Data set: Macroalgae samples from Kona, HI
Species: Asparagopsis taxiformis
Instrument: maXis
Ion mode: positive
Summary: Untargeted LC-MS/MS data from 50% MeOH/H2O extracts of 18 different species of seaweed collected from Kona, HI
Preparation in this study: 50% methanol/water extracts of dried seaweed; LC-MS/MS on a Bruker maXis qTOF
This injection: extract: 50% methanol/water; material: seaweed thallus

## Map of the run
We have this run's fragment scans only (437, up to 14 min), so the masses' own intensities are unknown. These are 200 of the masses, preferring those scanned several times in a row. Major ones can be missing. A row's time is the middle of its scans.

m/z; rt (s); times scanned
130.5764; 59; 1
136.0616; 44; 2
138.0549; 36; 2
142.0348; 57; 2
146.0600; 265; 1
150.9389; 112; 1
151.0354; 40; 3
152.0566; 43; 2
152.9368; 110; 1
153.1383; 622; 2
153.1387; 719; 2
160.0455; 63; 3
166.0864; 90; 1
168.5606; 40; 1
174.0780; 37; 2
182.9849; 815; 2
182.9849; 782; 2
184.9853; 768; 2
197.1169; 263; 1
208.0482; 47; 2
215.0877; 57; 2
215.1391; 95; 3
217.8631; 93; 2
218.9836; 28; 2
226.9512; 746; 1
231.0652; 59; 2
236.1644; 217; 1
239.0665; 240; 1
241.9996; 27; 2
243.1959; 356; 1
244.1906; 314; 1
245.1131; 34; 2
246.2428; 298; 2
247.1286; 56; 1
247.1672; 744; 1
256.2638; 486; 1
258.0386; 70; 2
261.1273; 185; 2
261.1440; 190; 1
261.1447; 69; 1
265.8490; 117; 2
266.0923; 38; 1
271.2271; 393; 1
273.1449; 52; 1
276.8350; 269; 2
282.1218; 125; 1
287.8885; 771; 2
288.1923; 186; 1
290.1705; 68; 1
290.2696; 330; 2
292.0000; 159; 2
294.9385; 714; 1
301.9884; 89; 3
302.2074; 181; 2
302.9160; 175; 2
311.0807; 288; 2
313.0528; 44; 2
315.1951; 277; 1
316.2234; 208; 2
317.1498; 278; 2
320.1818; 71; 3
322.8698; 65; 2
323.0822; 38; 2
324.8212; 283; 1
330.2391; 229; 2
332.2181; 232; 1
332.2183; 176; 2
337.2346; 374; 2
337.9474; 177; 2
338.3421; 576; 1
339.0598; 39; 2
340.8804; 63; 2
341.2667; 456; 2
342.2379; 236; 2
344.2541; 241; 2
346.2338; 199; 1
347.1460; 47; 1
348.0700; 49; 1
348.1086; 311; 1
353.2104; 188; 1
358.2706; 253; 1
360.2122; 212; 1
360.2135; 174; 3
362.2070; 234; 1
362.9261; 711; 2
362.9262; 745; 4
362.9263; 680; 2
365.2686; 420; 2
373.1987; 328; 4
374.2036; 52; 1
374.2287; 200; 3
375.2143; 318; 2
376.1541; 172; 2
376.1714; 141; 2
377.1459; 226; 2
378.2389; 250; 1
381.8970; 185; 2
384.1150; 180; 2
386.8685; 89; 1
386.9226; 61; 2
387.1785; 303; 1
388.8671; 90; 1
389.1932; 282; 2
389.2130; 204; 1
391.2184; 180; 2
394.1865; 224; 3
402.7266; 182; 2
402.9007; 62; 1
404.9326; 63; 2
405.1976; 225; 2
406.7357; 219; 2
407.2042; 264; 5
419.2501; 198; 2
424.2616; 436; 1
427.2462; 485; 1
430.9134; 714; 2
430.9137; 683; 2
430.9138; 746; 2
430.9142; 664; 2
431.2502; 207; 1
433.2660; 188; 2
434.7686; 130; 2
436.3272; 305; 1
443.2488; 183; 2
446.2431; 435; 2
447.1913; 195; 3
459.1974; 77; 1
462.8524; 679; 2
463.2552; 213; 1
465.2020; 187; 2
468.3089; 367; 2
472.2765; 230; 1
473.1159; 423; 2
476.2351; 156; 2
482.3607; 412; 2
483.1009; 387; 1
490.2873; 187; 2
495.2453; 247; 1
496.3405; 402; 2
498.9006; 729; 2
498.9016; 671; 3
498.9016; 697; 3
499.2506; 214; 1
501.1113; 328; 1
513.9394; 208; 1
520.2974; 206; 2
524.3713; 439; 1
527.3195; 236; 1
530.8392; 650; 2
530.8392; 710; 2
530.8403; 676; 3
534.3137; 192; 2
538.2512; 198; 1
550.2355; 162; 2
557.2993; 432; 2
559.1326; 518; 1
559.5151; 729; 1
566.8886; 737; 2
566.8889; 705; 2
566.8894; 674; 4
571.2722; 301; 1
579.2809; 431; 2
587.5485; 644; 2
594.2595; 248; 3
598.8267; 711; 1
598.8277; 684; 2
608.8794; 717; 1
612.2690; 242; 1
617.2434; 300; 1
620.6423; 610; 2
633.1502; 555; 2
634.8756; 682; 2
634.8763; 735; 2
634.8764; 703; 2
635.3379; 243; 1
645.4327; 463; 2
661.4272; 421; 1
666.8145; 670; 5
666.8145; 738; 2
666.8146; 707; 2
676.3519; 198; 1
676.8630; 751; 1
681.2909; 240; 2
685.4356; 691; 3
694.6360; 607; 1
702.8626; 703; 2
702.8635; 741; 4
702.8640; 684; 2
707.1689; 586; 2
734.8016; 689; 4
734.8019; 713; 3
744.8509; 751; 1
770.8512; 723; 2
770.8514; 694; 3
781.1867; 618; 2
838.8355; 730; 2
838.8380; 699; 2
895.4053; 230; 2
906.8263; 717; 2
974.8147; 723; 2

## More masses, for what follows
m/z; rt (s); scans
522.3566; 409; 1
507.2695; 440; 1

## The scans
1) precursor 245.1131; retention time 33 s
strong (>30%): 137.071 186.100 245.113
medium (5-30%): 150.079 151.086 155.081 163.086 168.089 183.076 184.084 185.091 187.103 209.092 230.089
Likely Palythine, COC1=C(NCC(=O)O)CC(O)(CO)CC1=N (C10H16N2O5, [M+H]+). Confidence 0.81. Likely class: Carboxylic acids and derivatives.
Annotated peaks: 245.113 precursor | 230.089 C9H14N2O5+• | 209.092 C10H13N2O3+ | 184.084 C8H12N2O3+• | 183.076 C8H11N2O3+ | 163.086 C9H11N2O+ | 155.081 C7H11N2O2+ | 150.079 C8H10N2O+• | 137.071 C7H9N2O+
Possible structures for C10H16N2O5 [M+H]+ (probability): Palythine, COC1=C(NCC(=O)O)CC(O)(CO)CC1=N 0.81 | none of these 0.19

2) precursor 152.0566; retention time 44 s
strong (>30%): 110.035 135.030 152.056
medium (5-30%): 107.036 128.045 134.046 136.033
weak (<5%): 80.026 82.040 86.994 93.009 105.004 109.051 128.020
Level 2: guanine | C5H5N5O | [M+H]+ | Nc1nc(O)c2[nH]cnc2n1. Compound class: Imidazopyrimidines.
Annotated peaks: 152.056 precursor | 135.030 C5H3N4O+ | 134.046 C5H4N5+ | 110.035 C4H4N3O+ | 109.051 C4H5N4+

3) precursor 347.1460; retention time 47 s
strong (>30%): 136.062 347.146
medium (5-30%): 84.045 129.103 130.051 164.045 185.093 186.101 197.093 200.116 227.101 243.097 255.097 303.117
[M+H]+ of C14H22N2O8; best candidate, uncertain: Porphyra-334, COC1=C(NC(C(=O)O)C(C)O)CC(O)(CO)CC1=NCC(=O)O. Confidence 0.69. Likely class: Carboxylic acids and derivatives. A better scan would help confirm this.
Annotated peaks: 347.146 precursor | 197.093 C9H13N2O3+ | 185.093 C8H13N2O3+ | 136.062 C4H10NO4+ | 129.103 C6H13N2O+ | 84.045 C4H6NO+
Possible structures for C14H22N2O8 [M+H]+ (probability): Porphyra-334, COC1=C(NC(C(=O)O)C(C)O)CC(O)(CO)CC1=NCC(=O)O 0.69 | none of these 0.31

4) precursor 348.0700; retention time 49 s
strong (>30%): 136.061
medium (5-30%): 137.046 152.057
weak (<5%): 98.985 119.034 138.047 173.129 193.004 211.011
3'-AMP, Nc1ncnc2c1ncn2C1OC(CO)C(OP(=O)(O)O)C1O or a close isomer (C10H14N5O7P, [M+H]+). Confidence 0.93.
Annotated peaks: 152.057 C5H6N5O+ | 137.046 C5H5N4O+

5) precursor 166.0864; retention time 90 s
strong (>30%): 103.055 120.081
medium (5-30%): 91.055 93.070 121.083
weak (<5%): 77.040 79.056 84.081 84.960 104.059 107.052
Phenylalanine, C9H11NO2, [M+H]+, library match (level 2). SMILES NC(Cc1ccccc1)C(=O)O.
Annotated peaks: 120.081 C8H10N+ phenylalanine immonium | 103.055 C8H7+ | 93.070 C7H9+ | 91.055 C7H7+ benzyl/tropylium

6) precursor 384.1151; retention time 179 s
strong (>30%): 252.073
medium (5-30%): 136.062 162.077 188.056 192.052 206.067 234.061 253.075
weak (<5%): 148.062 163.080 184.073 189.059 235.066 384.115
C14H17N5O8, seen as [M+H]+. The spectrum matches S-N6-succinyladenosine, O=C(O)CC(Nc1ncnc2c1ncn2C1OC(CO)C(O)C1O)C(=O)O (MSI level 2).
Annotated peaks: 384.115 precursor | 234.061 C8H12NO7+ | 192.052 C7H6N5O2+ | 136.062 C5H6N5+ protonated adenine

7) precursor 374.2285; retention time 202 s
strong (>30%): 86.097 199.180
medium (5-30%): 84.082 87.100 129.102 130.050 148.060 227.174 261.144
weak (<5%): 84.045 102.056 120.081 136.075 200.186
Tentatively Ile-Ile-Glu, CCC(C)C(N)C(=O)NC(C(=O)NC(CCC(=O)O)C(=O)O)C(C)CC or a related isomer (C17H31N3O6, [M+H]+). Confidence 0.51.
Annotated peaks: 199.180 C11H23N2O+ | 148.060 C5H10NO4+ | 130.050 C5H8NO3+ | 129.102 C6H13N2O+ | 120.081 C8H10N+ | 86.097 C5H12N+
Possible structures for C17H31N3O6 [M+H]+ (probability): Ile-Ile-Glu, CCC(C)C(N)C(=O)NC(C(=O)NC(CCC(=O)O)C(=O)O)C(C)CC 0.16 | Leu-Leu-Glu, CC(C)CC(N)C(=O)NC(CC(C)C)C(=O)NC(CCC(=O)O)C(=O)O 0.10 | Ile-Leu-Glu, CCC(C)C(N)C(=O)NC(CC(C)C)C(=O)NC(CCC(=O)O)C(=O)O 0.07 | Leu-Ile-Glu, CCC(C)C(NC(=O)C(N)CC(C)C)C(=O)NC(CCC(=O)O)C(=O)O 0.05 | none of these 0.62

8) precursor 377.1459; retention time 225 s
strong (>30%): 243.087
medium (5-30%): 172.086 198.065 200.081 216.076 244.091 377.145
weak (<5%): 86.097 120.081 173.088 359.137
Riboflavin, Cc1cc2nc3c(=O)[nH]c(=O)nc-3n(CC(O)C(O)C(O)CO)c2cc1C; C17H20N4O6, [M+H]+. No standard was run. Confidence 0.95. Likely class: Pteridines and derivatives.
Annotated peaks: 377.145 precursor | 359.137 C17H19N4O5+ | 216.076 C11H10N3O2+ | 172.086 C10H10N3+ | 120.081 C8H10N+
Possible structures for C17H20N4O6 [M+H]+ (probability): Riboflavin, Cc1cc2nc3c(=O)[nH]c(=O)nc-3n(CC(O)C(O)C(O)CO)c2cc1C 0.95 | none of these 0.05

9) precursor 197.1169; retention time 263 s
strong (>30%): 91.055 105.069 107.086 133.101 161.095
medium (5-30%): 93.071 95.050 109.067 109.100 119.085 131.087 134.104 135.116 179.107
Likely Loliolide, CC1(C)CC(O)CC2(C)OC(=O)C=C12 (C11H16O3, [M+H]+). Confidence 0.87.
Annotated peaks: 179.107 C11H15O2+ | 135.116 C10H15+ | 133.101 C10H13+ | 131.087 C10H11+ | 119.085 C9H11+ | 107.086 C8H11+ | 105.069 C8H9+ | 95.050 C6H7O+ | 93.071 C7H9+ | 91.055 C7H7+
Possible structures for C11H16O3 [M+H]+ (probability): Loliolide, CC1(C)CC(O)CC2(C)OC(=O)C=C12 0.87 | none of these 0.13

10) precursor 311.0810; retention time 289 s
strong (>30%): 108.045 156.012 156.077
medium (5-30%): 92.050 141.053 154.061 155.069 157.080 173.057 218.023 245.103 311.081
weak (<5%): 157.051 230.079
Likely Sulfadimethoxine, COc1cc(NS(=O)(=O)c2ccc(N)cc2)nc(OC)n1 (C12H14N4O4S, [M+H]+). Confidence 0.79. Likely class: Benzene and substituted derivatives.
Annotated peaks: 311.081 precursor | 218.023 C6H8N3O4S+ | 156.077 C6H10N3O2+ | 156.012 C6H6NO2S+ | 154.061 C6H8N3O2+ | 108.045 C6H6NO+ | 92.050 C6H6N+
Possible structures for C12H14N4O4S [M+H]+ (probability): Sulfadimethoxine, COc1cc(NS(=O)(=O)c2ccc(N)cc2)nc(OC)n1 0.79 | sulphamoprine, COc1cc(OC)nc(NS(=O)(=O)c2ccc(N)cc2)n1 0.09 | Sulfadoxine, COc1ncnc(NS(=O)(=O)c2ccc(N)cc2)c1OC 0.05 | none of these 0.07

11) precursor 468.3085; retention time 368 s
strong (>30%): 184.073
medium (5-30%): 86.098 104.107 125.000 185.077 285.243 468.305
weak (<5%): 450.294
[M+H]+ of LPC 14:0, C22H46NO7P (rule-based lipid annotation).
Annotated peaks: 468.305 precursor | 285.243 C17H33O3+ | 184.073 C5H15NO4P+ | 125.000 C2H6O4P+ | 104.107 C5H14NO+

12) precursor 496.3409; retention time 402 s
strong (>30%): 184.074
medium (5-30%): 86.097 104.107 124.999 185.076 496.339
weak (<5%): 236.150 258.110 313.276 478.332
Fragments are those of a lysophosphatidylcholine. Mass fits LPC 16:0, C24H50NO7P, as [M+H]+.
Annotated peaks: 496.339 precursor | 313.276 C19H37O3+ | 184.074 C5H15NO4P+ | 124.999 C2H6O4P+ | 104.107 C5H14NO+ | 86.097 C5H12N+

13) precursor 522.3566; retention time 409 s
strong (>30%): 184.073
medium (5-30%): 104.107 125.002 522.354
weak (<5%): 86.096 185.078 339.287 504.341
Lipid: LPC 18:1 (C26H52NO7P, [M+H]+).
Annotated peaks: 522.354 precursor | 184.073 C5H15NO4P+ | 104.107 C5H14NO+

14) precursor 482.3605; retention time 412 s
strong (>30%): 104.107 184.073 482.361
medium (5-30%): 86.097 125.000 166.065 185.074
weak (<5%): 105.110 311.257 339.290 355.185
[M+H]+ of LPC O-16:0, C24H52NO6P; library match, given at the level the spectrum supports.
Annotated peaks: 482.361 precursor | 184.073 C5H15NO4P+ | 125.000 C2H6O4P+ | 104.107 C5H14NO+ | 86.097 C5H12N+

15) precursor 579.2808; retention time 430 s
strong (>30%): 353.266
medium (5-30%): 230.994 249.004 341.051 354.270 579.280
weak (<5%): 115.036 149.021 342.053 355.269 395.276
Likely the lipid SQMG 16:0 (C25H48O11S, [M+Na]+). Confidence 0.75.
Annotated peaks: 579.280 precursor | 353.266 C19H38NaO4+ | 341.051 C9H18NaO10S+ | 230.994 C6H8NaO6S+ | 115.036 C3H8NaO3+

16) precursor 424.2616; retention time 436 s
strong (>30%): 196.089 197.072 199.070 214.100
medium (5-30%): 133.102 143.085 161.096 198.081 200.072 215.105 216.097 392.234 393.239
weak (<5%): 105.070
Tentatively CCCCCC(CC=CCCC(=O)NCC(=CCl)C1=C(C)CCC(C)C1=O)OC or a related isomer (C24H38ClNO3, [M+H]+). Confidence 0.54. Likely class: Prenol lipids.
Annotated peaks: 392.234 C23H35ClNO2+ | 214.100 C11H17ClNO+ | 198.081 C11H15ClO+• | 197.072 C11H14ClO+ | 196.089 C11H15ClN+ | 161.096 C11H13O+ | 133.102 C10H13+ | 105.070 C8H9+

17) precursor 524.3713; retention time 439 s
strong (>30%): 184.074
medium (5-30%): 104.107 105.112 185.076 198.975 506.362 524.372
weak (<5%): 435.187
LPC 18:0, C26H54NO7P, [M+H]+; lysophosphatidylcholine by its class-specific fragments. Branching and the place of the chain on the backbone are not determined.
Annotated peaks: 524.372 precursor | 506.362 C26H53NO6P+ | 184.074 C5H15NO4P+ | 104.107 C5H14NO+

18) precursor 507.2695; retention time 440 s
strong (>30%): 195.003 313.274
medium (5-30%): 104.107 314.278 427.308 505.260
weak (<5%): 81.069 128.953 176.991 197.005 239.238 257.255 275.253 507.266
Likely the lipid LPG 16:0 (C22H45O9P, [M+Na]+). This ion alone may not settle the call. Confidence 0.85.
Annotated peaks: 313.274 C19H37O3+ | 239.238 C16H31O+ | 195.003 C3H9NaO6P+ | 81.069 C6H9+

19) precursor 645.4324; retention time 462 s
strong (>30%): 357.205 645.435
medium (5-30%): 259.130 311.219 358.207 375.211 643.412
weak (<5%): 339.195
Tentatively CCCCCCCCCCCCC(=O)OC(CO)COC(=O)CCCC=CCC1C(=O)CC(O)C1C=CC(O)CCCCC or a related isomer (C36H62O8, [M+Na]+). Confidence 0.51.
Annotated peaks: 645.435 precursor | 357.205 C20H30NaO4+ | 339.195 C20H28NaO3+ | 311.219 C16H32NaO4+

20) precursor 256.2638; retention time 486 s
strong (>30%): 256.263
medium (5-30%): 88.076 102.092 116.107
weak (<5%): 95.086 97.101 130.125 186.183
Likely Palmitamide, CCCCCCCCCCCCCCCC(N)=O or a close isomer (C16H33NO, [M+H]+). Confidence 0.77. Likely class: Fatty Acyls.
Annotated peaks: 256.263 precursor | 116.107 C6H14NO+ | 102.092 C5H12NO+ | 97.101 C7H13+ | 95.086 C7H11+ | 88.076 C4H10NO+

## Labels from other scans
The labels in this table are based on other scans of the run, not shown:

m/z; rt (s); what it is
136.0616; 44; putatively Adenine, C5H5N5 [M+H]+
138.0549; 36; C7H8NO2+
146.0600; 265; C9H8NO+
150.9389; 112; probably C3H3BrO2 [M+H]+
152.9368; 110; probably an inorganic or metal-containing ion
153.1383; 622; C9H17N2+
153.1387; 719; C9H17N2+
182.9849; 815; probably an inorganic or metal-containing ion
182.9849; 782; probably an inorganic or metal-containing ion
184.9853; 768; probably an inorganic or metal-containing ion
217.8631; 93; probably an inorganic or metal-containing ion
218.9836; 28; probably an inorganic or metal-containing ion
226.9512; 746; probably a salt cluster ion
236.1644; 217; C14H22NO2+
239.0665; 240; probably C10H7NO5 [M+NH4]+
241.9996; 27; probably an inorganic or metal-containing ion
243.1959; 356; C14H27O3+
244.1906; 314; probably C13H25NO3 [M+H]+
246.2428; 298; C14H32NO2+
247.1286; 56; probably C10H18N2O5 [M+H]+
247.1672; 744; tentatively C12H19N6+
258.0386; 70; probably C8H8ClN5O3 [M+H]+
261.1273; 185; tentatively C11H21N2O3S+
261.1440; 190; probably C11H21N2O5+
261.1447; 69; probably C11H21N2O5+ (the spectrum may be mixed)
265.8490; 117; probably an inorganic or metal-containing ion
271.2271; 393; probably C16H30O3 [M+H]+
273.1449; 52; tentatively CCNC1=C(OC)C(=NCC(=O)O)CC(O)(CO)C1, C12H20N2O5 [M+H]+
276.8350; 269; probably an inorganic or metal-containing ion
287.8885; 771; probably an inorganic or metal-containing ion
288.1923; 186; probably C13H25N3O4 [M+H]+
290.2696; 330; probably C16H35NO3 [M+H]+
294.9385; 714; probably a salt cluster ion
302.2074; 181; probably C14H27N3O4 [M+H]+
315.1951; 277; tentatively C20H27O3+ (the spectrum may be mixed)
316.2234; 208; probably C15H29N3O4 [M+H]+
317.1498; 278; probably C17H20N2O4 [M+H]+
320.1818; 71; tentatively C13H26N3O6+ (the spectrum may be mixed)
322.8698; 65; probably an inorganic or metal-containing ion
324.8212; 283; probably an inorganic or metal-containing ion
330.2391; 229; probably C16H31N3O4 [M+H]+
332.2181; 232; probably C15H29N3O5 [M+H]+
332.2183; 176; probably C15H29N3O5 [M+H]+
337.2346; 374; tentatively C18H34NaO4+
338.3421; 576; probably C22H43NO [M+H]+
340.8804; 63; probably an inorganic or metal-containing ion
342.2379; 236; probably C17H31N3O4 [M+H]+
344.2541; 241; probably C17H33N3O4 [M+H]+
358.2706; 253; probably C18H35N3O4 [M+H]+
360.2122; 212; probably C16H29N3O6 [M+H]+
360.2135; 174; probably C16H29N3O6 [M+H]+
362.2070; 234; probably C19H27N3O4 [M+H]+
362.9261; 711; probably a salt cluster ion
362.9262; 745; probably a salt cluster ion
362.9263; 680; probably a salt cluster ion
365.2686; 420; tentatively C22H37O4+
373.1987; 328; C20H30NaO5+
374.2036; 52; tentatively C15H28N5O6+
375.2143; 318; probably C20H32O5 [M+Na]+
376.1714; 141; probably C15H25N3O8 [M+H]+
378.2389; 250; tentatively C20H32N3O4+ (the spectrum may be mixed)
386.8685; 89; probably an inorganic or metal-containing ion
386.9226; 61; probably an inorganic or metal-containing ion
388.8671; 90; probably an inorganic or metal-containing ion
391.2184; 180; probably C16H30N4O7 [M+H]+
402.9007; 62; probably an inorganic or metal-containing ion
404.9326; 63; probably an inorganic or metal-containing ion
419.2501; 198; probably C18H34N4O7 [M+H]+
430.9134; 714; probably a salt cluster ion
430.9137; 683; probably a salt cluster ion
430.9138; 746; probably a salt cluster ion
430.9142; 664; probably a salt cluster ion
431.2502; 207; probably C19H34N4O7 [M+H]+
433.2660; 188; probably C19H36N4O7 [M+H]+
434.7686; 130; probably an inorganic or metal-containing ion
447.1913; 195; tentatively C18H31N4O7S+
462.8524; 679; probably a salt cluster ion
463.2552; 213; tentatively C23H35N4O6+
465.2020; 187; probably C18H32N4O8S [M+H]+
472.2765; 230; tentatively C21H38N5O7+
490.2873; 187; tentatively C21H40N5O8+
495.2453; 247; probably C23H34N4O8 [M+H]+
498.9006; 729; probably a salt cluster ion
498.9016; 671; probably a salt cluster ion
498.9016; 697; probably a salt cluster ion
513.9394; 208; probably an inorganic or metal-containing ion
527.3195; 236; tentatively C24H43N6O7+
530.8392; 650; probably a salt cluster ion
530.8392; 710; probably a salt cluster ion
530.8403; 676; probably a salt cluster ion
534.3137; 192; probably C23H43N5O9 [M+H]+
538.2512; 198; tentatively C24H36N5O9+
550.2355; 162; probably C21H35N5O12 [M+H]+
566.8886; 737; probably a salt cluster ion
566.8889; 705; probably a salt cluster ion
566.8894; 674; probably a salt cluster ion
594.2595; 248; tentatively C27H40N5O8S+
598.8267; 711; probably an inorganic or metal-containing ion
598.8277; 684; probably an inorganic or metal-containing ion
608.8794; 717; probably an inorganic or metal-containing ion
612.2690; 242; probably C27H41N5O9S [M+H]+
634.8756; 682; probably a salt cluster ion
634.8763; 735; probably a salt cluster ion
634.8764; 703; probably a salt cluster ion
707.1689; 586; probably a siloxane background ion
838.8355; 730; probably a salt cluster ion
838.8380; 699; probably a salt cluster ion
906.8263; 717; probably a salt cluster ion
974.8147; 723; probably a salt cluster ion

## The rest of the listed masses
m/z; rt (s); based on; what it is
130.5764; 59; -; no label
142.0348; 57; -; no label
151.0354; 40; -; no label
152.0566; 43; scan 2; putatively guanine, C5H5N5O [M+H]+
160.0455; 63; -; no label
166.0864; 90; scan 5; putatively Phenylalanine, C9H11NO2 [M+H]+
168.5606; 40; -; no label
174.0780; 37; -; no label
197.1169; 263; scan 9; likely Loliolide, C11H16O3 [M+H]+
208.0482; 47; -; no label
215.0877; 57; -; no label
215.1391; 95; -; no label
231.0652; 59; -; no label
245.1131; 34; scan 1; likely Palythine, C10H16N2O5 [M+H]+
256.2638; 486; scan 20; likely Palmitamide or an isomer, C16H33NO [M+H]+, usually a lab contaminant
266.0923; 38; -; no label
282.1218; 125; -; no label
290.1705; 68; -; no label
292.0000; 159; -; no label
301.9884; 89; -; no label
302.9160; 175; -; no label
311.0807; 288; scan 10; likely Sulfadimethoxine, C12H14N4O4S [M+H]+, often an added standard
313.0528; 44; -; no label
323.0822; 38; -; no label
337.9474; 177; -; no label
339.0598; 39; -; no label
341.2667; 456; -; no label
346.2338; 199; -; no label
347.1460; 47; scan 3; tentatively Porphyra-334, C14H22N2O8 [M+H]+
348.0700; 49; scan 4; 3'-AMP or an isomer, C10H14N5O7P [M+H]+
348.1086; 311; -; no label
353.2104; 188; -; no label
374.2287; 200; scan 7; tentatively Ile-Ile-Glu or an isomer, C17H31N3O6 [M+H]+
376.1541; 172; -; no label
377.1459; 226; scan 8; Riboflavin, C17H20N4O6 [M+H]+
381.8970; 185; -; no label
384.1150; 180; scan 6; putatively S-N6-succinyladenosine, C14H17N5O8 [M+H]+
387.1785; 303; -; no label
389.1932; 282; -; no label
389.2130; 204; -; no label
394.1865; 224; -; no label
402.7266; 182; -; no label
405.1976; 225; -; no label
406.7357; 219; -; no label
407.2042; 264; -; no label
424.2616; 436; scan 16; tentatively CCCCCC(CC=CCCC(=O)NCC(=CCl)C1=C(C)CCC(C)C1=O)OC or an isomer, C24H38ClNO3 [M+H]+
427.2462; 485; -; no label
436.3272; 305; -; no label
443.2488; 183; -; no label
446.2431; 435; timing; probably [M+Na]+ of the molecule that gives 424.2616 (C24H38ClNO3)
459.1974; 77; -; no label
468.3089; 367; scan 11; LPC 14:0, C22H46NO7P [M+H]+
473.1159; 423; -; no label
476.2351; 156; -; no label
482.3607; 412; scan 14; putatively LPC O-16:0, C24H52NO6P [M+H]+
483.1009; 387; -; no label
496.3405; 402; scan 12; LPC 16:0, C24H50NO7P [M+H]+
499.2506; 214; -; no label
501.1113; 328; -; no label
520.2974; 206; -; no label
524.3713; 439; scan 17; LPC 18:0, C26H54NO7P [M+H]+
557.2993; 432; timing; probably [M+H]+ of the molecule that gives 579.2809 (likely SQMG 16:0)
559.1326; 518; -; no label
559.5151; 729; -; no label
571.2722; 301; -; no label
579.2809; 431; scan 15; likely SQMG 16:0, C25H48O11S [M+Na]+
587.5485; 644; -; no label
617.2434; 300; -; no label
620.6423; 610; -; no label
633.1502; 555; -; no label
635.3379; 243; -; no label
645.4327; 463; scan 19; tentatively CCCCCCCCCCCCC(=O)OC(CO)COC(=O)CCCC=CCC1C(=O)CC(O)C1C=CC(O)CCCCC or an isomer, C36H62O8 [M+Na]+
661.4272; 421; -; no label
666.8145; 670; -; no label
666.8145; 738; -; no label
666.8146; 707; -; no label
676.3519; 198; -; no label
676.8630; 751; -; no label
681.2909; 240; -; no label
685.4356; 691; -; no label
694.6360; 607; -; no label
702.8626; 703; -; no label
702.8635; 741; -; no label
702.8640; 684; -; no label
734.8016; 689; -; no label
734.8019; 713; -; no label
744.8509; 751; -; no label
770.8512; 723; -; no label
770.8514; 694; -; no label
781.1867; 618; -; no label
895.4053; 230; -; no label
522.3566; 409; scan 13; LPC 18:1, C26H52NO7P [M+H]+
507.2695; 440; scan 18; likely LPG 16:0, C22H45O9P [M+Na]+

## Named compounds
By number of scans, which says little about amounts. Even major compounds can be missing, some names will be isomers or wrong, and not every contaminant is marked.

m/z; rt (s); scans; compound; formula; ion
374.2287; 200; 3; tentatively Ile-Ile-Glu or an isomer; C17H31N3O6; [M+H]+
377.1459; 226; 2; Riboflavin; C17H20N4O6; [M+H]+
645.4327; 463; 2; tentatively CCCCCCCCCCCCC(=O)OC(CO)COC(=O)CCCC=CCC1C(=O)CC(O)C1C=CC(O)CCCCC or an isomer; C36H62O8; [M+Na]+
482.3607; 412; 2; putatively LPC O-16:0; C24H52NO6P; [M+H]+
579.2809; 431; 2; likely SQMG 16:0; C25H48O11S; [M+Na]+
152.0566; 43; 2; putatively guanine; C5H5N5O; [M+H]+
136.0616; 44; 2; putatively Adenine; C5H5N5; [M+H]+
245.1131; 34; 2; likely Palythine; C10H16N2O5; [M+H]+
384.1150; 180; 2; putatively S-N6-succinyladenosine; C14H17N5O8; [M+H]+
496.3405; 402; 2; LPC 16:0; C24H50NO7P; [M+H]+
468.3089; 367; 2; LPC 14:0; C22H46NO7P; [M+H]+
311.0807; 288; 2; likely Sulfadimethoxine, often an added standard; C12H14N4O4S; [M+H]+
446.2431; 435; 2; tentatively CCCCCC(CC=CCCC(=O)NCC(=CCl)C1=C(C)CCC(C)C1=O)OC or an isomer; C24H38ClNO3; probably [M+Na]+
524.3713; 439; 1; LPC 18:0; C26H54NO7P; [M+H]+
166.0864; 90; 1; putatively Phenylalanine; C9H11NO2; [M+H]+
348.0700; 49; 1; 3'-AMP or an isomer; C10H14N5O7P; [M+H]+
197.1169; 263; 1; likely Loliolide; C11H16O3; [M+H]+
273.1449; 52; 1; tentatively CCNC1=C(OC)C(=NCC(=O)O)CC(O)(CO)C1; C12H20N2O5; [M+H]+
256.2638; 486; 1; likely Palmitamide or an isomer, usually a lab contaminant; C16H33NO; [M+H]+
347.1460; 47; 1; tentatively Porphyra-334; C14H22N2O8; [M+H]+
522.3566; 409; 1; LPC 18:1; C26H52NO7P; [M+H]+
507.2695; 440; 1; likely LPG 16:0; C22H45O9P; [M+Na]+